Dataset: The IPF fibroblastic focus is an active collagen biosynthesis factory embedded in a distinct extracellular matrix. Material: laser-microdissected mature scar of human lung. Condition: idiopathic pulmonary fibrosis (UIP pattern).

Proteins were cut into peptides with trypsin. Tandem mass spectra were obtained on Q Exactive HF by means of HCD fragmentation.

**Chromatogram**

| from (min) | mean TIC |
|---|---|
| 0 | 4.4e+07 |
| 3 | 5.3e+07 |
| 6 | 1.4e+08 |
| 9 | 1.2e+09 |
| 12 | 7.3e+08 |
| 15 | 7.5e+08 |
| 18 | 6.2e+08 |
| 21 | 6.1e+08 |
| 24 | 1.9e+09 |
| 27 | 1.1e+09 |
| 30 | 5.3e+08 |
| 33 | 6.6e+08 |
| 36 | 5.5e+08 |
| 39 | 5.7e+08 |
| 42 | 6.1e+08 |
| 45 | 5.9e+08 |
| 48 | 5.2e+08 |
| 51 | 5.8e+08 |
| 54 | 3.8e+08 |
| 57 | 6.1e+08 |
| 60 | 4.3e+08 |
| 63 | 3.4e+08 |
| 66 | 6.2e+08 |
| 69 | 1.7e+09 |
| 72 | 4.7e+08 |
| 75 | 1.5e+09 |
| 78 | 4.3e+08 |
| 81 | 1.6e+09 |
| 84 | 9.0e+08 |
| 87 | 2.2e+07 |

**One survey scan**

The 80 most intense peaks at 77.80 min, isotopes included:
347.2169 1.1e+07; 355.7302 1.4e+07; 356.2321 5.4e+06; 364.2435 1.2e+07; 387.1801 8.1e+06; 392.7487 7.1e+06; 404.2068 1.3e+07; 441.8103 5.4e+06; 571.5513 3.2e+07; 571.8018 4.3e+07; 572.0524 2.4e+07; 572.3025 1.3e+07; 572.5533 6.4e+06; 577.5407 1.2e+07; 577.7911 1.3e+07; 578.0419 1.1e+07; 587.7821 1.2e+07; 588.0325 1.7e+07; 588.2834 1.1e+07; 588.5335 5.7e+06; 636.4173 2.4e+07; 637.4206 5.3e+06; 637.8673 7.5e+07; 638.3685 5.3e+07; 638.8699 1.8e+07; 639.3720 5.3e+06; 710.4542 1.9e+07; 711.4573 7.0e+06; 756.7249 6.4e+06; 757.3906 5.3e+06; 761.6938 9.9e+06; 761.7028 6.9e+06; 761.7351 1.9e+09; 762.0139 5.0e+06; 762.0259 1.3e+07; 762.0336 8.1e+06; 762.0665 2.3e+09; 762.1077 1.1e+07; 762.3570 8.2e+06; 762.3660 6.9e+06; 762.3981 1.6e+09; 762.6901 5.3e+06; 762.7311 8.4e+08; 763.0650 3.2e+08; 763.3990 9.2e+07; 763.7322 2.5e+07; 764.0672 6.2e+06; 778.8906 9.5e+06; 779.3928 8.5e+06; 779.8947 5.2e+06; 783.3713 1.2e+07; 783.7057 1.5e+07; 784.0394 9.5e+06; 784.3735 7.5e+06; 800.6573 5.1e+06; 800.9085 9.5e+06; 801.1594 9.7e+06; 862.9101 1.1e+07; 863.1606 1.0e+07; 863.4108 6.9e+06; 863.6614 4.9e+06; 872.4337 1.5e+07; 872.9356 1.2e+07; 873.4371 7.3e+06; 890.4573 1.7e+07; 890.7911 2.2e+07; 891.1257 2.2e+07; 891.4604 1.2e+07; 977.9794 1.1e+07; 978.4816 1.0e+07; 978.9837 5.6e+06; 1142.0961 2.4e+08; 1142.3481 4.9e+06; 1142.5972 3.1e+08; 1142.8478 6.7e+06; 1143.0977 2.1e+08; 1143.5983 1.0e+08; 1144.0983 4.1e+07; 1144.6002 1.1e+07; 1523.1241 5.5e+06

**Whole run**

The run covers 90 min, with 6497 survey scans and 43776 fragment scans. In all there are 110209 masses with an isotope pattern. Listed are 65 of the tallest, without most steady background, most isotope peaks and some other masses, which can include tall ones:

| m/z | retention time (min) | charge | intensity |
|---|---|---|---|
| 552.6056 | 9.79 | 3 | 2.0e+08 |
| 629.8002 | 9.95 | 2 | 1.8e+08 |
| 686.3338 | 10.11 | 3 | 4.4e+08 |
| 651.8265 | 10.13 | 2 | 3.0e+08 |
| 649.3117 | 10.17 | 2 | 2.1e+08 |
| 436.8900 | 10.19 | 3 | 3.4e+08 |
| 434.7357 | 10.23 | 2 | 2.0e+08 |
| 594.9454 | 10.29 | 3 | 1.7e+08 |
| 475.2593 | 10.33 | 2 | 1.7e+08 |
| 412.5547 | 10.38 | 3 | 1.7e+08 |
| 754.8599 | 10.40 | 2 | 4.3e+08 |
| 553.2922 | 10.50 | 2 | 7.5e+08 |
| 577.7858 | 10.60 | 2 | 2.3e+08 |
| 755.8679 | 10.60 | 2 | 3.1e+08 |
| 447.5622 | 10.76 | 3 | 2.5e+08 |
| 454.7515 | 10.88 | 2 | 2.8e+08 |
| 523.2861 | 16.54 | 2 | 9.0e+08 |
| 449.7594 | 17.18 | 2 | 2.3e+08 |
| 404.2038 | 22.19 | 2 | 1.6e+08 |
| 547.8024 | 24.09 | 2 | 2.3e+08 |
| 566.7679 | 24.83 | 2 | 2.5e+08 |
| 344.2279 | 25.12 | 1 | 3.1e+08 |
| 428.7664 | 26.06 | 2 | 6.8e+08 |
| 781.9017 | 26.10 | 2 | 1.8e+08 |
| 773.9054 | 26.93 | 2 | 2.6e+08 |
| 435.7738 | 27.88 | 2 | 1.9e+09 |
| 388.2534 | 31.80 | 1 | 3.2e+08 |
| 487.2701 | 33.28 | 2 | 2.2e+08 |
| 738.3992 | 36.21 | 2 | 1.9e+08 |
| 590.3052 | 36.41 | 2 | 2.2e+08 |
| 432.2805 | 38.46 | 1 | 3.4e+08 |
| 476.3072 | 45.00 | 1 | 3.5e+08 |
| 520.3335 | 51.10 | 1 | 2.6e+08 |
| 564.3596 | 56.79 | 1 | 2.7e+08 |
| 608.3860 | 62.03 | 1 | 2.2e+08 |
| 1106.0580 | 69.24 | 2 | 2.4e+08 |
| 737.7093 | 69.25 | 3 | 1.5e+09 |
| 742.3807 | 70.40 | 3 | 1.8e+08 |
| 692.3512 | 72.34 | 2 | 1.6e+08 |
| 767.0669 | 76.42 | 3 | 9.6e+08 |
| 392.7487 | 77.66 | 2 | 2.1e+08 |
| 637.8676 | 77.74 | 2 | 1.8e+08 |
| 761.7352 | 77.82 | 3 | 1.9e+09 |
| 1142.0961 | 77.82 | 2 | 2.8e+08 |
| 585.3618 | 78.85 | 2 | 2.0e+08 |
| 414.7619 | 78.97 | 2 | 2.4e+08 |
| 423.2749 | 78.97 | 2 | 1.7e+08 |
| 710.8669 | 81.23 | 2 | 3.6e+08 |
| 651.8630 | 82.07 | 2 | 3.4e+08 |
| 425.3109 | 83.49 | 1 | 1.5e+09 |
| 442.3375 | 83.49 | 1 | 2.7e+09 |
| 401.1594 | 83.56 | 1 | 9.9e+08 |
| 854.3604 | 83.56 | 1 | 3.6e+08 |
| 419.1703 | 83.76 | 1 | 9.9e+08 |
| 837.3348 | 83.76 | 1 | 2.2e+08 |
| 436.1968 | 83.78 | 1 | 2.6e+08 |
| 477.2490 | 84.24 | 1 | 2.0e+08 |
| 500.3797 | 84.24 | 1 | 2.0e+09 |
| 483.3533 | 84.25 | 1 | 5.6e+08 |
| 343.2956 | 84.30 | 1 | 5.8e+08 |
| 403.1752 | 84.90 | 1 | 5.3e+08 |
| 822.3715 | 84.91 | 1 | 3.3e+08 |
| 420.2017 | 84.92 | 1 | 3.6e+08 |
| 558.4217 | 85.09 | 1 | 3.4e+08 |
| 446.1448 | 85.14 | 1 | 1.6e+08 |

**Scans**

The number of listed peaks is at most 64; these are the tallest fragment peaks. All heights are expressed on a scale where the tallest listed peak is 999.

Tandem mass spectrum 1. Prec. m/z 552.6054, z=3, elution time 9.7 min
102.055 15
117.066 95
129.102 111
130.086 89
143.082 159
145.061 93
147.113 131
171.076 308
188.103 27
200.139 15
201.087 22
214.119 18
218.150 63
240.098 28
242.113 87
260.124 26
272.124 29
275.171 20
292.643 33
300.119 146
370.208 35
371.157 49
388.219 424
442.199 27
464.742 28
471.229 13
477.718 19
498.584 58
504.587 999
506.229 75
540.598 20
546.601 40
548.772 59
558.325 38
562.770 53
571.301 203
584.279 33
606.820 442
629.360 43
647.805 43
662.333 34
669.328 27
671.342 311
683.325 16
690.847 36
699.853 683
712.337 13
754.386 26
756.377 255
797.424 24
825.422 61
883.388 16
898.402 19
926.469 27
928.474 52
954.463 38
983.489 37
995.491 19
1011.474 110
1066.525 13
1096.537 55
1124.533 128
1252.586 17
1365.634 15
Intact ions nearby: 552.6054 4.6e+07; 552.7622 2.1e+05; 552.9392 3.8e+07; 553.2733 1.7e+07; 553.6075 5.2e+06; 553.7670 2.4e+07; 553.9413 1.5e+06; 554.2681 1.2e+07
ID: GSP(+15.99)GEAGRP(+15.99)GEAGLP(+15.99)GAK
Confidence: 0.75
Alternative assignments: none in contention
Source protein: Collagen alpha-1(I) chain (COL1A1, P02452), if the peptide is right
Explained peaks:
102.055 15 immonium E
117.066 95 a_2+
129.102 111 y_1-H2O+
130.086 89 y_1-NH3+
143.082 159 internal-P(+15.99)G-CO
145.061 93 b_2+
147.113 131 y_1+
171.076 308 internal-P(+15.99)G
188.103 27 none
200.139 15 y_2-H2O+
201.087 22 internal-SP(+15.99)
214.119 18 none
218.150 63 y_2+
240.098 28 b_3-H2O+
242.113 87 internal-P(+15.99)GA
260.124 26 none
272.124 29 none
275.171 20 y_3+
292.643 33 none
300.119 146 internal-P(+15.99)GE
370.208 35 y_4-H2O+
371.157 49 internal-P(+15.99)GEA
388.219 424 y_4+
442.199 27 none
464.742 28 y_10++
471.229 13 none
477.718 19 none
498.584 58 none
504.587 999 y_16+++
506.229 75 none
540.598 20 none
546.601 40 parent-H2O+++
548.772 59 none
558.325 38 y_6+
562.770 53 none
571.301 203 y_12++
584.279 33 internal-P(+15.99)GEAGR
606.820 442 y_13++
629.360 43 y_7+
647.805 43 none
662.333 34 y_14-H2O++
669.328 27 none
671.342 311 y_14++
683.325 16 none
690.847 36 y_15-H2O++
699.853 683 y_15++
712.337 13 none
754.386 26 none
756.377 255 y_16++
797.424 24 none
825.422 61 none
883.388 16 none
898.402 19 b_10+
926.469 27 none
928.474 52 y_10+
954.463 38 none
983.489 37 none
995.491 19 none
1011.474 110 none
1066.525 13 none
1096.537 55 none
1124.533 128 none
1252.586 17 none
1365.634 15 none

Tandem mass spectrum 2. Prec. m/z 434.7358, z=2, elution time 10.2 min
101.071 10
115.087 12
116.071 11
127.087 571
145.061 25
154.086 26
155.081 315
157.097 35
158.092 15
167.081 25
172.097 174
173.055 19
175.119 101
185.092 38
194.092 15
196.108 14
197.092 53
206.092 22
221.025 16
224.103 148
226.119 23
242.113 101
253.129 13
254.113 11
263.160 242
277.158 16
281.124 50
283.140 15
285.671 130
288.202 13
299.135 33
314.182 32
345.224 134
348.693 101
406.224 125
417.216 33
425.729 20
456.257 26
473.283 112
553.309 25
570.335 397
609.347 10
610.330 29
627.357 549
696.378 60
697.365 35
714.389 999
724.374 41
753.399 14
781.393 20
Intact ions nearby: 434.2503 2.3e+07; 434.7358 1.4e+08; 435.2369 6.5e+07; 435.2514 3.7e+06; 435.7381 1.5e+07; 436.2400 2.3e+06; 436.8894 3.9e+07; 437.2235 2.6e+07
ID: GPSGPQGIR
Confidence: 0.99
Alternative assignments: none in contention
Source protein: Collagen alpha-2(I) chain (COL1A2, P08123)
Explained peaks:
101.071 10 immonium Q
115.087 12 none
116.071 11 none
127.087 571 a_2+
145.061 25 internal-SG
154.086 26 none
155.081 315 b_2+
157.097 35 internal-PS-CO
158.092 15 y_1-NH3+
167.081 25 internal-PS-H2O
172.097 174 none
173.055 19 none
175.119 101 y_1+
185.092 38 internal-PS
194.092 15 none
196.108 14 none
197.092 53 none
206.092 22 none
221.025 16 none
224.103 148 b_3-H2O+
226.119 23 internal-PQ
242.113 101 b_3+
253.129 13 none
254.113 11 none
263.160 242 none
277.158 16 y_5-NH3++
281.124 50 b_4-H2O+
283.140 15 internal-GPQ
285.671 130 y_5++
288.202 13 y_2+
299.135 33 b_4+
314.182 32 y_6++
345.224 134 y_3+
348.693 101 y_7-H2O++
406.224 125 y_8++
417.216 33 none
425.729 20 parent-H2O++
456.257 26 y_4-NH3+
473.283 112 y_4+
553.309 25 y_5-NH3+
570.335 397 y_5+
609.347 10 none
610.330 29 y_6-NH3+
627.357 549 y_6+
696.378 60 y_7-H2O+
697.365 35 y_7-NH3+
714.389 999 y_7+
724.374 41 none
753.399 14 none
781.393 20 none

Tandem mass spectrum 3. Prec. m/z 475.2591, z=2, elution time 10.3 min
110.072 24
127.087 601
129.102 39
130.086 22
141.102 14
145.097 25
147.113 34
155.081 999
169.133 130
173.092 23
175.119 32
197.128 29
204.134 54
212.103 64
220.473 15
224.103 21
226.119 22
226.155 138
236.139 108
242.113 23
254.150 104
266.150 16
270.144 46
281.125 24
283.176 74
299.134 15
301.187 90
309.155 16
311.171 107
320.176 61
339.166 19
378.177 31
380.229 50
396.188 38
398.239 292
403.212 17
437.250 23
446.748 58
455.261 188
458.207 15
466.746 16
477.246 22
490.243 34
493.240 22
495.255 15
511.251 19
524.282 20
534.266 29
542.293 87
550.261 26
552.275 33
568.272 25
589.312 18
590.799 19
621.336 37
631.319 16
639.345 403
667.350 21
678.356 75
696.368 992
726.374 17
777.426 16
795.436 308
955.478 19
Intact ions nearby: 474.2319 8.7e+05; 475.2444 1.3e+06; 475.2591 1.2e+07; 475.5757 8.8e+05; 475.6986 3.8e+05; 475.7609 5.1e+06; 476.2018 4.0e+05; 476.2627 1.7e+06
ID: GPVGPSGPPGK
Confidence: 0.99
Alternative assignments: none in contention
Source protein: Collagen alpha-1(III) chain (COL3A1, P02461)
Explained peaks:
110.072 24 none
127.087 601 a_2+
129.102 39 y_1-H2O+
130.086 22 y_1-NH3+
141.102 14 none
145.097 25 none
147.113 34 y_1+
155.081 999 b_2+
169.133 130 internal-PV-CO
173.092 23 none
175.119 32 none
197.128 29 internal-PV
204.134 54 y_2+
212.103 64 none
220.473 15 none
224.103 21 internal-GPS-H2O
226.119 22 none
226.155 138 a_3+
236.139 108 b_3-H2O+
242.113 23 internal-GPS
254.150 104 b_3+
266.150 16 none
270.144 46 none
281.125 24 none
283.176 74 y_3-H2O+
299.134 15 internal-GPSG
301.187 90 y_3+
309.155 16 internal-GPPG
311.171 107 b_4+
320.176 61 y_7++
339.166 19 internal-PSGP
378.177 31 none
380.229 50 y_4-H2O+
396.188 38 none
398.239 292 y_4+
403.212 17 none
437.250 23 none
446.748 58 y_10++
455.261 188 y_5+
458.207 15 none
466.746 16 parent-NH3++
477.246 22 b_6-H2O+
490.243 34 none
493.240 22 internal-PSGPPG
495.255 15 b_6+
511.251 19 none
524.282 20 y_6-H2O+
534.266 29 b_7-H2O+
542.293 87 y_6+
550.261 26 none
552.275 33 b_7+
568.272 25 none
589.312 18 none
590.799 19 none
621.336 37 y_7-H2O+
631.319 16 b_8-H2O+
639.345 403 y_7+
667.350 21 none
678.356 75 y_8-H2O+
696.368 992 y_8+
726.374 17 none
777.426 16 y_9-H2O+
795.436 308 y_9+
955.478 19 none

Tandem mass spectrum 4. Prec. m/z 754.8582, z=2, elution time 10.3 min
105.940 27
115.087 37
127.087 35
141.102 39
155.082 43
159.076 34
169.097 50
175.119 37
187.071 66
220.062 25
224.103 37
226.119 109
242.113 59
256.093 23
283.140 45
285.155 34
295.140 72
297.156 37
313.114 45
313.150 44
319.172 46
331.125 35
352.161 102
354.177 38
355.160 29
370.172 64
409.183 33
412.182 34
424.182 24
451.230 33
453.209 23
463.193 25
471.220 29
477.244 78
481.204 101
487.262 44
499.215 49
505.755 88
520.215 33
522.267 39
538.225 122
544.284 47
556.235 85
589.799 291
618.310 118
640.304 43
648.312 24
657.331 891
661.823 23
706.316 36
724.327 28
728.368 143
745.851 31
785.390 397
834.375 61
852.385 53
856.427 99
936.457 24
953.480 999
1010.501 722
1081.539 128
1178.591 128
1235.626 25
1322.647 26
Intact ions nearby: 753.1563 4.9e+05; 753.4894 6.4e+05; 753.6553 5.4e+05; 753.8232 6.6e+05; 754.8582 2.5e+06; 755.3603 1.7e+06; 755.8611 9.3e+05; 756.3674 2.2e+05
ID: TLPQGGSSGPAHDER
Confidence: 0.25
Alternative assignments: none in contention
Source protein: F-box only protein 38 (FBXO38, Q6PIJ6), if the peptide is right
Explained peaks:
105.940 27 none
115.087 37 none
127.087 35 none
141.102 39 none
155.082 43 none
159.076 34 none
169.097 50 none
175.119 37 y_1+
187.071 66 none
220.062 25 none
224.103 37 none
226.119 109 none
242.113 59 none
256.093 23 none
283.140 45 none
285.155 34 none
295.140 72 none
297.156 37 none
313.114 45 none
313.150 44 none
319.172 46 none
331.125 35 none
352.161 102 none
354.177 38 none
355.160 29 none
370.172 64 none
409.183 33 none
412.182 34 none
424.182 24 none
451.230 33 none
453.209 23 none
463.193 25 none
471.220 29 none
477.244 78 none
481.204 101 none
487.262 44 none
499.215 49 none
505.755 88 none
520.215 33 none
522.267 39 none
538.225 122 none
544.284 47 none
556.235 85 none
589.799 291 none
618.310 118 none
640.304 43 none
648.312 24 none
657.331 891 none
661.823 23 none
706.316 36 none
724.327 28 y_6+
728.368 143 b_8+
745.851 31 parent-H2O++
785.390 397 b_9+
834.375 61 none
852.385 53 none
856.427 99 none
936.457 24 b_11-NH3+
953.480 999 b_11+
1010.501 722 none
1081.539 128 none
1178.591 128 none
1235.626 25 none
1322.647 26 none

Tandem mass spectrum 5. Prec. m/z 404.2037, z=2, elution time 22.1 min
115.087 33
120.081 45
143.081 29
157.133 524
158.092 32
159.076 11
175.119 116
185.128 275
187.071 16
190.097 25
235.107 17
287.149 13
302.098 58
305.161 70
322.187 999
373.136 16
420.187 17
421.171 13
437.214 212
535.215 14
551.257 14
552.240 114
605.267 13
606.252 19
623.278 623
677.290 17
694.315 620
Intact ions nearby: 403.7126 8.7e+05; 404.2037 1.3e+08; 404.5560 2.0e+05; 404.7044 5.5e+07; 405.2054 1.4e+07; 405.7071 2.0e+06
ID: LAADDFR
Confidence: 0.99
Alternative assignments: none in contention
Source protein: Keratin, type I cytoskeletal 10 (KRT10, P13645) (or a close relative), a common contaminant
Explained peaks:
115.087 33 internal-AA-CO
120.081 45 immonium F
143.081 29 internal-AA
157.133 524 a_2+
158.092 32 y_1-NH3+
159.076 11 internal-AD-CO
175.119 116 y_1+
185.128 275 b_2+
187.071 16 internal-AD
190.097 25 none
235.107 17 none
287.149 13 none
302.098 58 internal-ADD
305.161 70 y_2-NH3+
322.187 999 y_2+
373.136 16 internal-AADD
420.187 17 y_3-NH3+
421.171 13 none
437.214 212 y_3+
535.215 14 y_4-NH3+
551.257 14 none
552.240 114 y_4+
605.267 13 y_5-H2O+
606.252 19 y_5-NH3+
623.278 623 y_5+
677.290 17 y_6-NH3+
694.315 620 y_6+

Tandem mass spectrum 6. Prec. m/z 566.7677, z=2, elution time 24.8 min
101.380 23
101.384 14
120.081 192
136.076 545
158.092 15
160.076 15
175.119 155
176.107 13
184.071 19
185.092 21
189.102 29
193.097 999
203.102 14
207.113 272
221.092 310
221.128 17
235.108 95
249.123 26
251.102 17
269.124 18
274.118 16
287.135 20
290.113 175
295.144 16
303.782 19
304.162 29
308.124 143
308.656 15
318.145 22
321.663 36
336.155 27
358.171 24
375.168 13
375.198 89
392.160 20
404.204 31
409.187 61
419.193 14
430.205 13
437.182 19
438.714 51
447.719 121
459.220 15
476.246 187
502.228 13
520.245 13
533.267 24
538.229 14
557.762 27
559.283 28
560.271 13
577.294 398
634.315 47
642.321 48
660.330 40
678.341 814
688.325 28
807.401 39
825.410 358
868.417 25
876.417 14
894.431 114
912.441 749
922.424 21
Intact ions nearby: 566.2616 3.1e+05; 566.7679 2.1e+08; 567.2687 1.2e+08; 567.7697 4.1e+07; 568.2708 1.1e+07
ID: GYSFTTTAER
Confidence: 0.99
Alternative assignments: none in contention
Source protein: Actin, cytoplasmic 2 (ACTG1, P63261) (or a close relative)
Explained peaks:
101.380 23 none
101.384 14 none
120.081 192 immonium F
136.076 545 immonium Y
158.092 15 y_1-NH3+
160.076 15 none
175.119 155 y_1+
176.107 13 none
184.071 19 none
185.092 21 internal-TT-H2O
189.102 29 none
193.097 999 a_2+
203.102 14 internal-TT
207.113 272 internal-SF-CO
221.092 310 b_2+
221.128 17 internal-FT-CO
235.108 95 internal-SF
249.123 26 internal-FT
251.102 17 internal-YS
269.124 18 none
274.118 16 none
287.135 20 y_2-NH3+
290.113 175 b_3-H2O+
295.144 16 none
303.782 19 none
304.162 29 y_2+
308.124 143 b_3+
308.656 15 none
318.145 22 internal-SFT-H2O
321.663 36 none
336.155 27 internal-SFT
358.171 24 y_3-NH3+
375.168 13 none
375.198 89 y_3+
392.160 20 none
404.204 31 y_7-H2O++
409.187 61 none
419.193 14 none
430.205 13 none
437.182 19 b_4-H2O+
438.714 51 none
447.719 121 y_8-H2O++
459.220 15 y_4-NH3+
476.246 187 y_4+
502.228 13 none
520.245 13 none
533.267 24 none
538.229 14 b_5-H2O+
557.762 27 parent-H2O++
559.283 28 y_5-H2O+
560.271 13 y_5-NH3+
577.294 398 y_5+
634.315 47 none
642.321 48 none
660.330 40 y_6-H2O+
678.341 814 y_6+
688.325 28 none
807.401 39 y_7-H2O+
825.410 358 y_7+
868.417 25 none
876.417 14 none
894.431 114 y_8-H2O+
912.441 749 y_8+
922.424 21 none

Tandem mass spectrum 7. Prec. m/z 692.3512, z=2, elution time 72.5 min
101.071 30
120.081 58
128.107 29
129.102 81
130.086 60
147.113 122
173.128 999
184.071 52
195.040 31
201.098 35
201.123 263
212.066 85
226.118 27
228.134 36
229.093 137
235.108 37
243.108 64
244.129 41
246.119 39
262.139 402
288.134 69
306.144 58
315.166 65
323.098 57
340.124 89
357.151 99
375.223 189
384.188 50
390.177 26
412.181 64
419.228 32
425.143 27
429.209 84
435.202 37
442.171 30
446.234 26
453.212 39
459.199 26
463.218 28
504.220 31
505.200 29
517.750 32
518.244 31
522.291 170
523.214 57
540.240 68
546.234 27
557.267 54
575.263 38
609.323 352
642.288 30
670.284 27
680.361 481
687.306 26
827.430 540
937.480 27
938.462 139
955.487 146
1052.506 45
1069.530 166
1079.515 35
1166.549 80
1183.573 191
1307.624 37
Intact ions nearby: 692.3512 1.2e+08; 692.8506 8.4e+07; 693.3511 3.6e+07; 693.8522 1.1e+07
ID: SLNNQFASFIDK
Confidence: 0.99
Alternative assignments: none in contention
Source protein: Keratin, type II cytoskeletal 1 (KRT1, P04264) (or a close relative), a common contaminant
Explained peaks:
101.071 30 immonium Q
120.081 58 immonium F
128.107 29 none
129.102 81 y_1-H2O+
130.086 60 y_1-NH3+
147.113 122 y_1+
173.128 999 a_2+
184.071 52 none
195.040 31 none
201.098 35 internal-NN-CO
201.123 263 b_2+
212.066 85 none
226.118 27 none
228.134 36 internal-LN
229.093 137 internal-NN
235.108 37 internal-SF
243.108 64 internal-NQ
244.129 41 y_2-H2O+
246.119 39 none
262.139 402 y_2+
288.134 69 internal-FAS-H2O
306.144 58 internal-FAS
315.166 65 b_3+
323.098 57 none
340.124 89 none
357.151 99 internal-NNQ
375.223 189 y_3+
384.188 50 none
390.177 26 internal-NQF
412.181 64 b_4-NH3+
419.228 32 internal-ASFI
425.143 27 none
429.209 84 b_4+
435.202 37 none
442.171 30 none
446.234 26 none
453.212 39 internal-FASF
459.199 26 none
463.218 28 internal-SFID
504.220 31 internal-NNQF
505.200 29 none
517.750 32 none
518.244 31 none
522.291 170 y_4+
523.214 57 none
540.240 68 b_5-NH3+
546.234 27 none
557.267 54 b_5+
575.263 38 none
609.323 352 y_5+
642.288 30 none
670.284 27 none
680.361 481 y_6+
687.306 26 b_6-NH3+
827.430 540 y_7+
937.480 27 y_8-H2O+
938.462 139 y_8-NH3+
955.487 146 y_8+
1052.506 45 y_9-NH3+
1069.530 166 y_9+
1079.515 35 none
1166.549 80 y_10-NH3+
1183.573 191 y_10+
1307.624 37 none

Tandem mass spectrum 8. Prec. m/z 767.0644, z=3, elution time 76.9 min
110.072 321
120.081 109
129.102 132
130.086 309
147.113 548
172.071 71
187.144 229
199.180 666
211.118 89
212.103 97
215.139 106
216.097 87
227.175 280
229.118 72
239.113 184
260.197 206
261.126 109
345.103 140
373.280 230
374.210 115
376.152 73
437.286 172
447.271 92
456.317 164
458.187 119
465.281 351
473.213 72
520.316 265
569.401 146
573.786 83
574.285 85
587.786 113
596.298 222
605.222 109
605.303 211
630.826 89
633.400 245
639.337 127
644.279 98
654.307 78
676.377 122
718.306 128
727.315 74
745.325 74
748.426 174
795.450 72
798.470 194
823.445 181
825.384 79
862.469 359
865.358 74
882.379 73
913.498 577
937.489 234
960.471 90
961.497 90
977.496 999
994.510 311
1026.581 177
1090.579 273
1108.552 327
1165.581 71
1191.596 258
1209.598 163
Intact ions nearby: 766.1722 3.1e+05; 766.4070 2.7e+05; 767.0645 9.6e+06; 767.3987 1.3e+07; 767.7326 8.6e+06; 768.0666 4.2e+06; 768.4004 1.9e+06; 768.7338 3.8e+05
ID: IITHPNFNGNTLDNDIM(+15.99)LIK
Confidence: 0.99
Alternative assignments: none in contention
Source protein: Trypsin (P00761, Sus scrofa), a common contaminant
Explained peaks:
110.072 321 immonium H
120.081 109 immonium F
129.102 132 y_1-H2O+
130.086 309 y_1-NH3+
147.113 548 y_1+
172.071 71 internal-NG
187.144 229 y_3++
199.180 666 a_2+
211.118 89 internal-TH-CO
212.103 97 internal-PN
215.139 106 internal-IT
216.097 87 internal-NT
227.175 280 b_2+
229.118 72 internal-LD
239.113 184 internal-TH
260.197 206 y_2+
261.126 109 internal-IM(+15.99)
345.103 140 internal-DND
373.280 230 y_3+
374.210 115 internal-IM(+15.99)L
376.152 73 internal-DIM(+15.99)
437.286 172 a_4+
447.271 92 b_4-H2O+
456.317 164 y_4-CH4SO+
458.187 119 internal-LDND
465.281 351 b_4+
473.213 72 internal-PNFN
520.316 265 y_4+
569.401 146 y_5-CH4SO+
573.786 83 none
574.285 85 none
587.786 113 none
596.298 222 b_11-H2O++
605.222 109 none
605.303 211 b_11++
630.826 89 none
633.400 245 y_5+
639.337 127 none
644.279 98 internal-PNFNGN
654.307 78 none
676.377 122 b_6+
718.306 128 none
727.315 74 none
745.325 74 none
748.426 174 y_6+
795.450 72 a_7+
798.470 194 y_7-CH4SO+
823.445 181 b_7+
825.384 79 b_15-NH3++
862.469 359 y_7+
865.358 74 none
882.379 73 none
913.498 577 y_8-CH4SO+
937.489 234 b_8+
960.471 90 y_8-NH3+
961.497 90 none
977.496 999 y_8+
994.510 311 b_9+
1026.581 177 y_9-CH4SO+
1090.579 273 y_9+
1108.552 327 b_10+
1165.581 71 none
1191.596 258 b_11-H2O+
1209.598 163 b_11+

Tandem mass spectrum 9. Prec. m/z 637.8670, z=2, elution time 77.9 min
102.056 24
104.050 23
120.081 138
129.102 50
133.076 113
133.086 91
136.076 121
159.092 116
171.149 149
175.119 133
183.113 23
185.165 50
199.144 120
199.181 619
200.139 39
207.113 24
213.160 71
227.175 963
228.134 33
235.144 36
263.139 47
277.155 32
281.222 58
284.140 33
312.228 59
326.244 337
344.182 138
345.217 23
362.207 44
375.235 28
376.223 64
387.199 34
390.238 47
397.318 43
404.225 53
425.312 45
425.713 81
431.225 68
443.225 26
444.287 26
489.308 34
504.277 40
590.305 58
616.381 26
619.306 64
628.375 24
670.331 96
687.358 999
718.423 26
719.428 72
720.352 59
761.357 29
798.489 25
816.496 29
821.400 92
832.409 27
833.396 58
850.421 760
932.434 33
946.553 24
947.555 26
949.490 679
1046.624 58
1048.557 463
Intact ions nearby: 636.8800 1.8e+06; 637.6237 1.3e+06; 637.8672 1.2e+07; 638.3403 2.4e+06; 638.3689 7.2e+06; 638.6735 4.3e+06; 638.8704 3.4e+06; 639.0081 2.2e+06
ID: LLVVYPWTQR
Confidence: 0.99
Alternative assignments: none in contention
Source protein: Hemoglobin subunit beta (HBB, P68871) (or a close relative)
Explained peaks:
102.056 24 none
104.050 23 none
120.081 138 none
129.102 50 none
133.076 113 none
133.086 91 none
136.076 121 immonium Y
159.092 116 immonium W
171.149 149 internal-VV-CO
175.119 133 y_1+
183.113 23 none
185.165 50 internal-LV-CO
199.144 120 internal-VV
199.181 619 a_2+
200.139 39 none
207.113 24 none
213.160 71 internal-LV
227.175 963 b_2+
228.134 33 none
235.144 36 internal-VY-CO
263.139 47 internal-VY
277.155 32 none
281.222 58 none
284.140 33 internal-PW
312.228 59 internal-LVV
326.244 337 b_3+
344.182 138 y_5++
345.217 23 none
362.207 44 internal-VVY
375.235 28 none
376.223 64 none
387.199 34 y_3-NH3+
390.238 47 none
397.318 43 a_4+
404.225 53 y_3+
425.312 45 b_4+
425.713 81 y_6++
431.225 68 none
443.225 26 none
444.287 26 none
489.308 34 none
504.277 40 none
590.305 58 y_4+
616.381 26 none
619.306 64 none
628.375 24 none
670.331 96 y_5-NH3+
687.358 999 y_5+
718.423 26 none
719.428 72 none
720.352 59 none
761.357 29 none
798.489 25 none
816.496 29 none
821.400 92 none
832.409 27 y_6-H2O+
833.396 58 y_6-NH3+
850.421 760 y_6+
932.434 33 none
946.553 24 none
947.555 26 none
949.490 679 y_7+
1046.624 58 none
1048.557 463 y_8+

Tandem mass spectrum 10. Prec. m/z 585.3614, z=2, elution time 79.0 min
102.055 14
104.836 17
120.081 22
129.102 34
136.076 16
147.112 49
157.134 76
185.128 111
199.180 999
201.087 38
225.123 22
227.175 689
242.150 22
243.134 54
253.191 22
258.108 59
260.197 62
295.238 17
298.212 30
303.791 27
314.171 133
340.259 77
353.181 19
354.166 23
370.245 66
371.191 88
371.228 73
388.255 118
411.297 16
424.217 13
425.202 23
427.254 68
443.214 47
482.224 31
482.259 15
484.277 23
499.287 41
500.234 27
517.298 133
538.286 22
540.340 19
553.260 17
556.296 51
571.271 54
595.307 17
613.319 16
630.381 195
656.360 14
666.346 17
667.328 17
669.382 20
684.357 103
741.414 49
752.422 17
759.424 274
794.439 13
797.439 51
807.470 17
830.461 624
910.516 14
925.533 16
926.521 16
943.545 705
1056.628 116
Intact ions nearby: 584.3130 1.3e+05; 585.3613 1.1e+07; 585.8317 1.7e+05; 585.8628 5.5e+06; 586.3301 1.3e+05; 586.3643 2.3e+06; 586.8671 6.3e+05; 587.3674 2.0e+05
ID: ILLAELEQLK
Confidence: 0.99
Alternative assignments: none in contention
Source protein: Vimentin (VIM, P08670)
Explained peaks:
102.055 14 immonium E
104.836 17 none
120.081 22 none
129.102 34 y_1-H2O+
136.076 16 none
147.112 49 y_1+
157.134 76 internal-LA-CO
185.128 111 internal-LA
199.180 999 a_2+
201.087 38 internal-AE
225.123 22 internal-EL-H2O
227.175 689 b_2+
242.150 22 internal-QL
243.134 54 internal-EL
253.191 22 none
258.108 59 internal-EQ
260.197 62 y_2+
295.238 17 none
298.212 30 internal-LLA
303.791 27 none
314.171 133 internal-LAE
340.259 77 b_3+
353.181 19 internal-LEQ-H2O
354.166 23 none
370.245 66 y_3-H2O+
371.191 88 internal-LEQ
371.228 73 y_3-NH3+
388.255 118 y_3+
411.297 16 b_4+
424.217 13 none
425.202 23 none
427.254 68 internal-LLAE
443.214 47 internal-AELE
482.224 31 none
482.259 15 none
484.277 23 internal-LEQL
499.287 41 y_4-H2O+
500.234 27 internal-ELEQ
517.298 133 y_4+
538.286 22 none
540.340 19 b_5+
553.260 17 none
556.296 51 none
571.271 54 none
595.307 17 none
613.319 16 none
630.381 195 y_5+
656.360 14 none
666.346 17 none
667.328 17 none
669.382 20 none
684.357 103 none
741.414 49 y_6-H2O+
752.422 17 none
759.424 274 y_6+
794.439 13 none
797.439 51 none
807.470 17 none
830.461 624 y_7+
910.516 14 b_8+
925.533 16 y_8-H2O+
926.521 16 y_8-NH3+
943.545 705 y_8+
1056.628 116 y_9+

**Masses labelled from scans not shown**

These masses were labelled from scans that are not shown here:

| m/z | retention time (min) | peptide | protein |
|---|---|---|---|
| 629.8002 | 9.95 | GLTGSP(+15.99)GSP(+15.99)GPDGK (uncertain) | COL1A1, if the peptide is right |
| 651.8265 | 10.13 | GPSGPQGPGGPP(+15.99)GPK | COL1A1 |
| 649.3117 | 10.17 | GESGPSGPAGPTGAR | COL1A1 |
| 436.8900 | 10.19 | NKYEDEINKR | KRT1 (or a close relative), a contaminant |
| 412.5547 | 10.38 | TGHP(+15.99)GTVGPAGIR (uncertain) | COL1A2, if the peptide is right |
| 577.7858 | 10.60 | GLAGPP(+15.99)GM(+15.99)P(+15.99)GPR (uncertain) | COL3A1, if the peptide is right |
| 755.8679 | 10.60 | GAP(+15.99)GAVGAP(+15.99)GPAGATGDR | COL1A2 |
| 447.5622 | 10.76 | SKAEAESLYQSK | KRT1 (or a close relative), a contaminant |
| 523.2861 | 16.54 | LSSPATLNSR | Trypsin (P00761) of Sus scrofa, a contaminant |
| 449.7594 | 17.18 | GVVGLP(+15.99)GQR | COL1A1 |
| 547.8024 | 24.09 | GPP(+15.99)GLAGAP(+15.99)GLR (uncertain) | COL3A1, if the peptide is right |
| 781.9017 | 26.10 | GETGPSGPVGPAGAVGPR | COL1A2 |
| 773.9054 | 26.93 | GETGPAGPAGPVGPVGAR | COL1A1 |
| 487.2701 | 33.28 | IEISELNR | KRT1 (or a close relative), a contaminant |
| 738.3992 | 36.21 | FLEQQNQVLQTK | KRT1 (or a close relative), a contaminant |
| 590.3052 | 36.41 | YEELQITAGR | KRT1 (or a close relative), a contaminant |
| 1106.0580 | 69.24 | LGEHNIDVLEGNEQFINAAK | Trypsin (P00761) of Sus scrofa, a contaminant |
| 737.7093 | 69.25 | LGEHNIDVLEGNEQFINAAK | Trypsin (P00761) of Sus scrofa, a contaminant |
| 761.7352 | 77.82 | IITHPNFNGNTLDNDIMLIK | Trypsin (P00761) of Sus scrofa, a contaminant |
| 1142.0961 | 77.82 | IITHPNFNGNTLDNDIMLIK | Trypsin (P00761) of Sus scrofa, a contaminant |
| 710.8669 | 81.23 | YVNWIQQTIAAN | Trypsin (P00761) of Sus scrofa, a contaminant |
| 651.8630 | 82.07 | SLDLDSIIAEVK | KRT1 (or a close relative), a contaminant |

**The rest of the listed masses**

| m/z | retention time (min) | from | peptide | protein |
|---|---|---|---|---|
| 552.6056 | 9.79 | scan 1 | GSP(+15.99)GEAGRP(+15.99)GEAGLP(+15.99)GAK (uncertain) | COL1A1, if the peptide is right |
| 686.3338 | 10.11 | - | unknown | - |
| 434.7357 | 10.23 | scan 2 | GPSGPQGIR | COL1A2 |
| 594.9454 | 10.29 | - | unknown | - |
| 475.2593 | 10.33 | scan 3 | GPVGPSGPPGK | COL3A1 |
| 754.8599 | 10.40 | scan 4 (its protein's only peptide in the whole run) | TLPQGGSSGPAHDER (only a guess) | FBXO38, if the peptide is right (rests on one peptide) |
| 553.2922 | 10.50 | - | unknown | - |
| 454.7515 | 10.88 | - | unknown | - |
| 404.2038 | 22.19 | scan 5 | LAADDFR | KRT10 (or a close relative), a contaminant |
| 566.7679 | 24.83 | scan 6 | GYSFTTTAER | ACTG1 (or a close relative) |
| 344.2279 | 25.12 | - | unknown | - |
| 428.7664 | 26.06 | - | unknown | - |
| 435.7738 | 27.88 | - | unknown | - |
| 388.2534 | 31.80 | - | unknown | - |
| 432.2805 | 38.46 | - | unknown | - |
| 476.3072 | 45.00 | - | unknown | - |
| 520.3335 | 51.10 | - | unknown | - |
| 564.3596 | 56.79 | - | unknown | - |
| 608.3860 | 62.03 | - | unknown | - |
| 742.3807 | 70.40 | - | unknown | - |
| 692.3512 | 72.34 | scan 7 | SLNNQFASFIDK | KRT1 (or a close relative), a contaminant |
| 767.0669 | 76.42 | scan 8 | IITHPNFNGNTLDNDIM(+15.99)LIK | Trypsin (P00761) of Sus scrofa, a contaminant |
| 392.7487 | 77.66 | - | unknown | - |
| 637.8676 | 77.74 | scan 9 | LLVVYPWTQR | HBB (or a close relative) |
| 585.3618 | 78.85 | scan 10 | ILLAELEQLK | VIM |
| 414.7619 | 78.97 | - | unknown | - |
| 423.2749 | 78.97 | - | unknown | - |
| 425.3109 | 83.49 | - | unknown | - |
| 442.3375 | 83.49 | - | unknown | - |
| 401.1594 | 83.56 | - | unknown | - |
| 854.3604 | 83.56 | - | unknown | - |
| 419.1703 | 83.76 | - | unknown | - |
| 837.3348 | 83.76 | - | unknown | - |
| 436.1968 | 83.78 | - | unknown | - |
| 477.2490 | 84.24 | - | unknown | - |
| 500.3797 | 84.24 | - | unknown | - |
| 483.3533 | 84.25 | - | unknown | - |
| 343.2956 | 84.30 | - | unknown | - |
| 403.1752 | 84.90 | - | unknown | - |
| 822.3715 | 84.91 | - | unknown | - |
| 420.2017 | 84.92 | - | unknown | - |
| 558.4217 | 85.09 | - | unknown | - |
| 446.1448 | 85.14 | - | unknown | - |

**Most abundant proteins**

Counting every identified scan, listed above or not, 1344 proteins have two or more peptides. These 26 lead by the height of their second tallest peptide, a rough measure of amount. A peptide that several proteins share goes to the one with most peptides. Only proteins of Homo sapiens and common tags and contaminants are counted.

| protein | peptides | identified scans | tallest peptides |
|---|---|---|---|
| Trypsin (P00761, Sus scrofa), a common contaminant | 28 | 305 | 2.3e+09 1.9e+09 1.5e+09 |
| Keratin, type II cytoskeletal 1 (KRT1, P04264), a common contaminant | 61 | 226 | 3.4e+08 3.4e+08 2.5e+08 |
| Collagen alpha-2(I) chain (COL1A2, P08123) | 57 | 245 | 4.2e+08 3.1e+08 2.1e+08 |
| Collagen alpha-1(I) chain (COL1A1, P02452) | 52 | 368 | 3.0e+08 2.6e+08 2.3e+08 |
| Collagen alpha-1(III) chain (COL3A1, P02461) | 54 | 290 | 2.3e+08 2.3e+08 1.7e+08 |
| Actin, cytoplasmic 2 (ACTG1, P63261) (or a close relative) | 40 | 177 | 2.5e+08 1.7e+08 1.5e+08 |
| Keratin, type I cytoskeletal 10 (KRT10, P13645), a common contaminant | 43 | 174 | 1.6e+08 1.5e+08 1.3e+08 |
| Histone H4 (H4C1, P62805) | 15 | 67 | 1.5e+08 1.4e+08 8.7e+07 |
| Keratin, type I cytoskeletal 9 (KRT9, P35527), a common contaminant | 40 | 145 | 1.5e+08 1.3e+08 1.0e+08 |
| Histone H2A type 1-B/E (H2AC4, P04908) (or a close relative) | 6 | 17 | 2.0e+08 1.1e+08 2.9e+07 |
| Albumin (ALB, P02768) | 36 | 126 | 2.0e+08 1.0e+08 9.5e+07 |
| Hemoglobin subunit beta (HBB, P68871) | 15 | 52 | 1.8e+08 9.6e+07 4.3e+07 |
| Vimentin (VIM, P08670) | 53 | 212 | 2.0e+08 9.0e+07 8.8e+07 |
| Histone H3.3 (H3-3A, P84243) (or a close relative) | 7 | 22 | 7.0e+07 6.3e+07 2.5e+07 |
| Keratin, type II cytoskeletal 2 epidermal (KRT2, P35908), a common contaminant | 43 | 115 | 1.1e+08 6.0e+07 5.5e+07 |
| Tryptase beta-2 (TPSB2, P20231) (or a close relative) | 10 | 72 | 1.1e+08 5.3e+07 2.6e+07 |
| Hemoglobin subunit alpha (HBA1, P69905) | 11 | 42 | 5.1e+07 4.3e+07 2.0e+07 |
| Carbonic anhydrase 3 (CA3, P07451) | 15 | 40 | 6.1e+07 4.3e+07 2.1e+07 |
| Histone H2B type 1-K (H2BC12, O60814) (or a close relative) | 13 | 31 | 1.6e+08 4.3e+07 3.0e+07 |
| Annexin A5 (ANXA5, P08758) | 20 | 46 | 5.9e+07 4.2e+07 2.8e+07 |
| Protein-glutamine gamma-glutamyltransferase 2 (TGM2, P21980) | 29 | 66 | 4.7e+07 3.9e+07 3.3e+07 |
| Collagen alpha-1(VI) chain (COL6A1, P12109) | 33 | 99 | 3.7e+07 3.6e+07 2.7e+07 |
| Collagen alpha-3(VI) chain (COL6A3, P12111) | 112 | 299 | 5.1e+07 3.1e+07 3.0e+07 |
| Immunoglobulin gamma-1 heavy chain (P0DOX5) | 17 | 101 | 3.4e+07 3.1e+07 2.8e+07 |
| Keratin, type II cytoskeletal 5 (KRT5, P13647), a common contaminant | 32 | 83 | 3.5e+07 2.9e+07 2.8e+07 |
| Glyceraldehyde-3-phosphate dehydrogenase (GAPDH, P04406) | 21 | 68 | 4.3e+07 2.7e+07 2.7e+07 |

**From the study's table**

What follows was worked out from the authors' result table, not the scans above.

Proteins of laser-microdissected mature scar in human idiopathic pulmonary fibrosis lung [1-235 of 1412]

In idiopathic pulmonary fibrosis, dense established scar builds up behind the advancing fibroblastic foci. Regions of this mature scar were cut by laser capture microdissection from fixed, stained sections of IPF lungs removed at transplantation and analysed by label-free mass spectrometry.

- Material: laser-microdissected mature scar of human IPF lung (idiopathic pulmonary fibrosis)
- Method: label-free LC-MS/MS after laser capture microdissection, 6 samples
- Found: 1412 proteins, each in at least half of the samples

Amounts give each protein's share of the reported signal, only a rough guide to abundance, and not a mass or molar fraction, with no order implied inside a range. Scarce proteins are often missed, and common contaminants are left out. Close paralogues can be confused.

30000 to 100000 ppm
{"gene": "ACTG1/ACTB", "name": "Actin, cytoplasmic 2"}
{"gene": "COL1A1", "name": "Collagen alpha-1(I) chain"}
{"gene": "COL1A2", "name": "Collagen alpha-2(I) chain"}
{"gene": "H4C1", "name": "Histone H4"}
{"gene": "HBB", "name": "Hemoglobin subunit beta"}

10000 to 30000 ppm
{"symbol": "ALB", "protein name": "Albumin"}
{"symbol": "COL3A1", "protein name": "Collagen alpha-1(III) chain"}
{"symbol": "H3-7", "protein name": "Histone H3-7"}
{"symbol": "HBA1", "protein name": "Hemoglobin subunit alpha"}
{"symbol": "TPSAB1/TPSB2/TPSD1", "protein name": "Tryptase alpha/beta-1"}
{"symbol": "VIM", "protein name": "Vimentin"}

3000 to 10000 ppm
{"gene name": "ALDOA", "name": "Fructose-bisphosphate aldolase A"}
{"gene name": "ANXA2/ANXA2P2", "name": "Annexin A2"}
{"gene name": "ANXA5", "name": "Annexin A5"}
{"gene name": "ANXA6", "name": "Annexin A6"}
{"gene name": "AOC3", "name": "Amine oxidase [copper-containing] 3"}
{"gene name": "CFL1", "name": "Cofilin-1"}
{"gene name": "COL6A1", "name": "Collagen alpha-1(VI) chain"}
{"gene name": "COL6A2", "name": "Collagen alpha-2(VI) chain"}
{"gene name": "COL6A3", "name": "Collagen alpha-3(VI) chain"}
{"gene name": "CTSG", "name": "Cathepsin G"}
{"gene name": "EEF1A1/EEF1A1P5/EEF1A2", "name": "Elongation factor 1-alpha 1"}
{"gene name": "FBN1", "name": "Fibrillin-1"}
{"gene name": "FTL", "name": "Ferritin light chain"}
{"gene name": "GAPDH", "name": "Glyceraldehyde-3-phosphate dehydrogenase"}
{"gene name": "H3C15/H3-3A/H3C1/…", "name": "Histone H3.2"}
{"gene name": "HSP90B1", "name": "Endoplasmin"}
{"gene name": "HSPB1", "name": "Heat shock protein beta-1"}
{"gene name": "IGHA1", "name": "Immunoglobulin heavy constant alpha 1"}
{"gene name": "IGHG1", "name": "Immunoglobulin heavy constant gamma 1"}
{"gene name": "IGKC", "name": "Immunoglobulin kappa constant"}
{"gene name": "LMNA", "name": "Prelamin-A/C"}
{"gene name": "LUM", "name": "Lumican"}
{"gene name": "MFAP4", "name": "Microfibril-associated glycoprotein 4"}
{"gene name": "PKM", "name": "Pyruvate kinase PKM"}
{"gene name": "PSME2", "name": "Proteasome activator complex subunit 2"}
{"gene name": "S100A6", "name": "Protein S100-A6"}
{"gene name": "S100A8", "name": "Protein S100-A8"}
{"gene name": "S100A9", "name": "Protein S100-A9"}
{"gene name": "TGM2", "name": "Protein-glutamine gamma-glutamyltransferase 2"}
{"gene name": "TUBB", "name": "Tubulin beta chain"}
{"gene name": "UBA52/RPS27A/UBB/…", "name": "Ubiquitin-ribosomal protein eL40 fusion protein"}

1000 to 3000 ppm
{"symbol": "A2M", "name": "Alpha-2-macroglobulin"}
{"symbol": "ADH1B", "name": "All-trans-retinol dehydrogenase [NAD(+)] ADH1B"}
{"symbol": "ANXA1", "name": "Annexin A1"}
{"symbol": "APCS", "name": "Serum amyloid P-component"}
{"symbol": "ARPC4", "name": "Actin-related protein 2/3 complex subunit 4"}
{"symbol": "ATP5F1A", "name": "ATP synthase F(1) complex subunit alpha, mitochondrial"}
{"symbol": "ATP5F1B", "name": "ATP synthase F(1) complex subunit beta, mitochondrial"}
{"symbol": "C3", "name": "Complement C3"}
{"symbol": "CALM3/CALM2/CALM1", "name": "Calmodulin-3"}
{"symbol": "CANX", "name": "Calnexin"}
{"symbol": "CAPG", "name": "Macrophage-capping protein"}
{"symbol": "CAVIN1", "name": "Caveolae-associated protein 1"}
{"symbol": "CLTC", "name": "Clathrin heavy chain 1"}
{"symbol": "COL14A1", "name": "Collagen alpha-1(XIV) chain"}
{"symbol": "CORO1A", "name": "Coronin-1A"}
{"symbol": "CTSD", "name": "Cathepsin D"}
{"symbol": "DES", "name": "Desmin"}
{"symbol": "DPT", "name": "Dermatopontin"}
{"symbol": "DPYSL2", "name": "Dihydropyrimidinase-related protein 2"}
{"symbol": "EEF1D", "name": "Elongation factor 1-delta"}
{"symbol": "EEF2", "name": "Elongation factor 2"}
{"symbol": "ELANE", "name": "Neutrophil elastase"}
{"symbol": "EMILIN1", "name": "EMILIN-1"}
{"symbol": "ENO1", "name": "Alpha-enolase"}
{"symbol": "F13A1", "name": "Coagulation factor XIII A chain"}
{"symbol": "FABP5", "name": "Fatty acid-binding protein 5"}
{"symbol": "FGA", "name": "Fibrinogen alpha chain"}
{"symbol": "FGG", "name": "Fibrinogen gamma chain"}
{"symbol": "FLNA", "name": "Filamin-A"}
{"symbol": "FN1", "name": "Fibronectin"}
{"symbol": "FTH1", "name": "Ferritin heavy chain"}
{"symbol": "GSN", "name": "Gelsolin"}
{"symbol": "GSTP1", "name": "Glutathione S-transferase P"}
{"symbol": "H1-0", "name": "Histone H1.0"}
{"symbol": "H2AC14/H2AC12/H2AJ/…", "name": "Histone H2A type 1-J"}
{"symbol": "H2BC4/H2BC14/H2BC15/…", "name": "Histone H2B type 1-C/E/F/G/I"}
{"symbol": "HBD", "name": "Hemoglobin subunit delta"}
{"symbol": "HECTD3", "name": "E3 ubiquitin-protein ligase HECTD3"}
{"symbol": "HNRNPA2B1", "name": "Heterogeneous nuclear ribonucleoproteins A2/B1"}
{"symbol": "HNRNPK", "name": "Heterogeneous nuclear ribonucleoprotein K"}
{"symbol": "HP", "name": "Haptoglobin"}
{"symbol": "HSP90AA1", "name": "Heat shock protein HSP 90-alpha"}
{"symbol": "HSP90AB1", "name": "Heat shock protein HSP 90-beta"}
{"symbol": "HSPA5", "name": "Endoplasmic reticulum chaperone BiP"}
{"symbol": "HSPA8", "name": "Heat shock cognate 71 kDa protein"}
{"symbol": "HSPG2", "name": "Basement membrane-specific heparan sulfate proteoglycan core protein"}
{"symbol": "IGHG2", "name": "Immunoglobulin heavy constant gamma 2"}
{"symbol": "JCHAIN", "name": "Immunoglobulin J chain"}
{"symbol": "KANK2", "name": "KN motif and ankyrin repeat domain-containing protein 2"}
{"symbol": "LCP1", "name": "Plastin-2"}
{"symbol": "LDHA", "name": "L-lactate dehydrogenase A chain"}
{"symbol": "LDHB", "name": "L-lactate dehydrogenase B chain"}
{"symbol": "LGALS1", "name": "Galectin-1"}
{"symbol": "LGALS3", "name": "Galectin-3"}
{"symbol": "LTF", "name": "Lactotransferrin"}
{"symbol": "LYZ", "name": "Lysozyme C"}
{"symbol": "MSN", "name": "Moesin"}
{"symbol": "MYH9", "name": "Myosin-9"}
{"symbol": "MYL6", "name": "Myosin light polypeptide 6"}
{"symbol": "MZB1", "name": "Marginal zone B- and B1-cell-specific protein"}
{"symbol": "P4HB", "name": "Protein disulfide-isomerase"}
{"symbol": "PDIA3", "name": "Protein disulfide-isomerase A3"}
{"symbol": "PDIA6", "name": "Protein disulfide-isomerase A6"}
{"symbol": "PEBP1", "name": "Phosphatidylethanolamine-binding protein 1"}
{"symbol": "PFN1", "name": "Profilin-1"}
{"symbol": "PGK1", "name": "Phosphoglycerate kinase 1"}
{"symbol": "PLEC", "name": "Plectin"}
{"symbol": "POSTN", "name": "Periostin"}
{"symbol": "PPIA", "name": "Peptidyl-prolyl cis-trans isomerase A"}
{"symbol": "PPIB", "name": "Peptidyl-prolyl cis-trans isomerase B"}
{"symbol": "PRDX1", "name": "Peroxiredoxin-1"}
{"symbol": "PRDX2", "name": "Peroxiredoxin-2"}
{"symbol": "PRDX4", "name": "Peroxiredoxin-4"}
{"symbol": "PRDX6", "name": "Peroxiredoxin-6"}
{"symbol": "PTPN6", "name": "Tyrosine-protein phosphatase non-receptor type 6"}
{"symbol": "RPL13", "name": "Large ribosomal subunit protein eL13"}
{"symbol": "RPL15", "name": "Large ribosomal subunit protein eL15"}
{"symbol": "RPL18", "name": "Large ribosomal subunit protein eL18"}
{"symbol": "RPL22", "name": "Large ribosomal subunit protein eL22"}
{"symbol": "RPL31", "name": "Large ribosomal subunit protein eL31"}
{"symbol": "RPL4", "name": "Large ribosomal subunit protein uL4"}
{"symbol": "RPL7", "name": "Large ribosomal subunit protein uL30"}
{"symbol": "RPL8", "name": "Large ribosomal subunit protein uL2"}
{"symbol": "RPS13", "name": "Small ribosomal subunit protein uS15"}
{"symbol": "RPS16", "name": "Small ribosomal subunit protein uS9"}
{"symbol": "RPS18", "name": "Small ribosomal subunit protein uS13"}
{"symbol": "RPS19", "name": "Small ribosomal subunit protein eS19"}
{"symbol": "RPS26/RPS26P11", "name": "Small ribosomal subunit protein eS26"}
{"symbol": "RPS3", "name": "Small ribosomal subunit protein uS3"}
{"symbol": "RPS4X", "name": "Small ribosomal subunit protein eS4, X isoform"}
{"symbol": "RPS6", "name": "Small ribosomal subunit protein eS6"}
{"symbol": "RPS9", "name": "Small ribosomal subunit protein uS4"}
{"symbol": "RPSA", "name": "Small ribosomal subunit protein uS2"}
{"symbol": "S100A4", "name": "Protein S100-A4"}
{"symbol": "SERPINA1", "name": "Alpha-1-antitrypsin"}
{"symbol": "SERPINA3", "name": "Alpha-1-antichymotrypsin"}
{"symbol": "SFN", "name": "14-3-3 protein sigma"}
{"symbol": "SFTPA1/SFTPA2", "name": "Pulmonary surfactant-associated protein A1"}
{"symbol": "SPTBN1", "name": "Spectrin beta chain, non-erythrocytic 1"}
{"symbol": "STOM", "name": "Stomatin"}
{"symbol": "TAGLN", "name": "Transgelin"}
{"symbol": "TAGLN2", "name": "Transgelin-2"}
{"symbol": "TF", "name": "Serotransferrin"}
{"symbol": "TPI1", "name": "Triosephosphate isomerase"}
{"symbol": "TPM2", "name": "Tropomyosin beta chain"}
{"symbol": "TPM3", "name": "Tropomyosin alpha-3 chain"}
{"symbol": "TPM4", "name": "Tropomyosin alpha-4 chain"}
{"symbol": "TXNDC5", "name": "Thioredoxin domain-containing protein 5"}
{"symbol": "YWHAB", "name": "14-3-3 protein beta/alpha"}
{"symbol": "YWHAZ", "name": "14-3-3 protein zeta/delta"}

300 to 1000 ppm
{"gene name": "ACTN1", "protein name": "Alpha-actinin-1"}
{"gene name": "AHNAK", "protein name": "Neuroblast differentiation-associated protein AHNAK"}
{"gene name": "ANXA4", "protein name": "Annexin A4"}
{"gene name": "APOA1", "protein name": "Apolipoprotein A-I"}
{"gene name": "ARF4", "protein name": "ADP-ribosylation factor 4"}
{"gene name": "ARPC3", "protein name": "Actin-related protein 2/3 complex subunit 3"}
{"gene name": "ASAH1", "protein name": "Acid ceramidase"}
{"gene name": "B2M", "protein name": "Beta-2-microglobulin"}
{"gene name": "CA3", "protein name": "Carbonic anhydrase 3"}
{"gene name": "CAPZB", "protein name": "F-actin-capping protein subunit beta"}
{"gene name": "CAT", "protein name": "Catalase"}
{"gene name": "CES1", "protein name": "Liver carboxylesterase 1"}
{"gene name": "CSRP1", "protein name": "Cysteine and glycine-rich protein 1"}
{"gene name": "CYB5R3", "protein name": "NADH-cytochrome b5 reductase 3"}
{"gene name": "DCN", "protein name": "Decorin"}
{"gene name": "DDOST", "protein name": "Dolichyl-diphosphooligosaccharide--protein glycosyltransferase 48 kDa subunit"}
{"gene name": "EEF1G", "protein name": "Elongation factor 1-gamma"}
{"gene name": "EHD2", "protein name": "EH domain-containing protein 2"}
{"gene name": "EPHX1", "protein name": "Epoxide hydrolase 1"}
{"gene name": "EZR", "protein name": "Ezrin"}
{"gene name": "FBLN5", "protein name": "Fibulin-5"}
{"gene name": "FGB", "protein name": "Fibrinogen beta chain"}
{"gene name": "GANAB", "protein name": "Neutral alpha-glucosidase AB"}
{"gene name": "GPI", "protein name": "Glucose-6-phosphate isomerase"}
{"gene name": "H2AC6/H2AC25/H2AC4", "protein name": "Histone H2A type 1-C"}
{"gene name": "H2AZ2/H2AZ1", "protein name": "Histone H2A.V"}
{"gene name": "HLA-A", "protein name": "HLA class I histocompatibility antigen, A alpha chain"}
{"gene name": "HLA-DRA", "protein name": "HLA class II histocompatibility antigen, DR alpha chain"}
{"gene name": "HNRNPA0", "protein name": "Heterogeneous nuclear ribonucleoprotein A0"}
{"gene name": "HNRNPA1/HNRNPA1L2", "protein name": "Heterogeneous nuclear ribonucleoprotein A1"}
{"gene name": "HNRNPA3", "protein name": "Heterogeneous nuclear ribonucleoprotein A3"}
{"gene name": "HNRNPC", "protein name": "Heterogeneous nuclear ribonucleoproteins C1/C2"}
{"gene name": "HNRNPM", "protein name": "Heterogeneous nuclear ribonucleoprotein M"}
{"gene name": "HNRNPU", "protein name": "Heterogeneous nuclear ribonucleoprotein U"}
{"gene name": "HSPA1B/HSPA1A", "protein name": "Heat shock 70 kDa protein 1B"}
{"gene name": "HSPB6", "protein name": "Heat shock protein beta-6"}
{"gene name": "LMAN1", "protein name": "Protein ERGIC-53"}
{"gene name": "MPO", "protein name": "Myeloperoxidase"}
{"gene name": "MT-CO2", "protein name": "Cytochrome c oxidase subunit 2"}
{"gene name": "MYH11", "protein name": "Myosin-11"}
{"gene name": "MYL12A/MYL12B", "protein name": "Myosin regulatory light chain 12A"}
{"gene name": "MYLK", "protein name": "Myosin light chain kinase, smooth muscle"}
{"gene name": "OGN", "protein name": "Mimecan"}
{"gene name": "PARK7", "protein name": "Parkinson disease protein 7"}
{"gene name": "PDIA4", "protein name": "Protein disulfide-isomerase A4"}
{"gene name": "PRDX3", "protein name": "Thioredoxin-dependent peroxide reductase, mitochondrial"}
{"gene name": "PRDX5", "protein name": "Peroxiredoxin-5, mitochondrial"}
{"gene name": "PRELP", "protein name": "Prolargin"}
{"gene name": "RACK1", "protein name": "Small ribosomal subunit protein RACK1"}
{"gene name": "RNH1", "protein name": "Ribonuclease inhibitor"}
{"gene name": "RPL10", "protein name": "Large ribosomal subunit protein uL16"}
{"gene name": "RPL12", "protein name": "Large ribosomal subunit protein uL11"}
{"gene name": "RPL13A", "protein name": "Large ribosomal subunit protein uL13"}
{"gene name": "RPL14", "protein name": "Large ribosomal subunit protein eL14"}
{"gene name": "RPL23A", "protein name": "Large ribosomal subunit protein uL23"}
{"gene name": "RPL27A", "protein name": "Large ribosomal subunit protein uL15"}
{"gene name": "RPL3", "protein name": "Large ribosomal subunit protein uL3"}
{"gene name": "RPL35A", "protein name": "Large ribosomal subunit protein eL33"}
{"gene name": "RPL6", "protein name": "Large ribosomal subunit protein eL6"}
{"gene name": "RPLP0/RPLP0P6", "protein name": "Large ribosomal subunit protein uL10"}
{"gene name": "RPN1", "protein name": "Dolichyl-diphosphooligosaccharide--protein glycosyltransferase subunit 1"}
{"gene name": "RPN2", "protein name": "Dolichyl-diphosphooligosaccharide--protein glycosyltransferase subunit 2"}
{"gene name": "RPS15A", "protein name": "Small ribosomal subunit protein uS8"}
{"gene name": "RPS2", "protein name": "Small ribosomal subunit protein uS5"}
{"gene name": "RPS25", "protein name": "Small ribosomal subunit protein eS25"}
{"gene name": "RPS28", "protein name": "Small ribosomal subunit protein eS28"}
{"gene name": "S100A11", "protein name": "Protein S100-A11"}
{"gene name": "SEPTIN11", "protein name": "Septin-11"}
{"gene name": "SERPINH1", "protein name": "Serpin H1"}
{"gene name": "SFPQ", "protein name": "Splicing factor, proline- and glutamine-rich"}
{"gene name": "SNRPD3", "protein name": "Small nuclear ribonucleoprotein Sm D3"}
{"gene name": "SPTAN1", "protein name": "Spectrin alpha chain, non-erythrocytic 1"}
{"gene name": "SRSF2", "protein name": "Serine/arginine-rich splicing factor 2"}
{"gene name": "SSR4", "protein name": "Translocon-associated protein subunit delta"}
{"gene name": "TKT", "protein name": "Transketolase"}
{"gene name": "TLN1", "protein name": "Talin-1"}
{"gene name": "TMSB4X", "protein name": "Thymosin beta-4"}
{"gene name": "TXN", "protein name": "Thioredoxin"}
{"gene name": "VAT1", "protein name": "Synaptic vesicle membrane protein VAT-1 homolog"}
{"gene name": "VCL", "protein name": "Vinculin"}
{"gene name": "VCP", "protein name": "Transitional endoplasmic reticulum ATPase"}
{"gene name": "VTN", "protein name": "Vitronectin"}
{"gene name": "YWHAE", "protein name": "14-3-3 protein epsilon"}

Type I, III and VI collagens, fibrillin-1, lumican and MFAP4 reflect the fibrous matrix. Mast cell tryptase ranks high, and immunoglobulins with MZB1 point to plasma cells within the scar; haemoglobin and albumin come from blood and plasma in the tissue.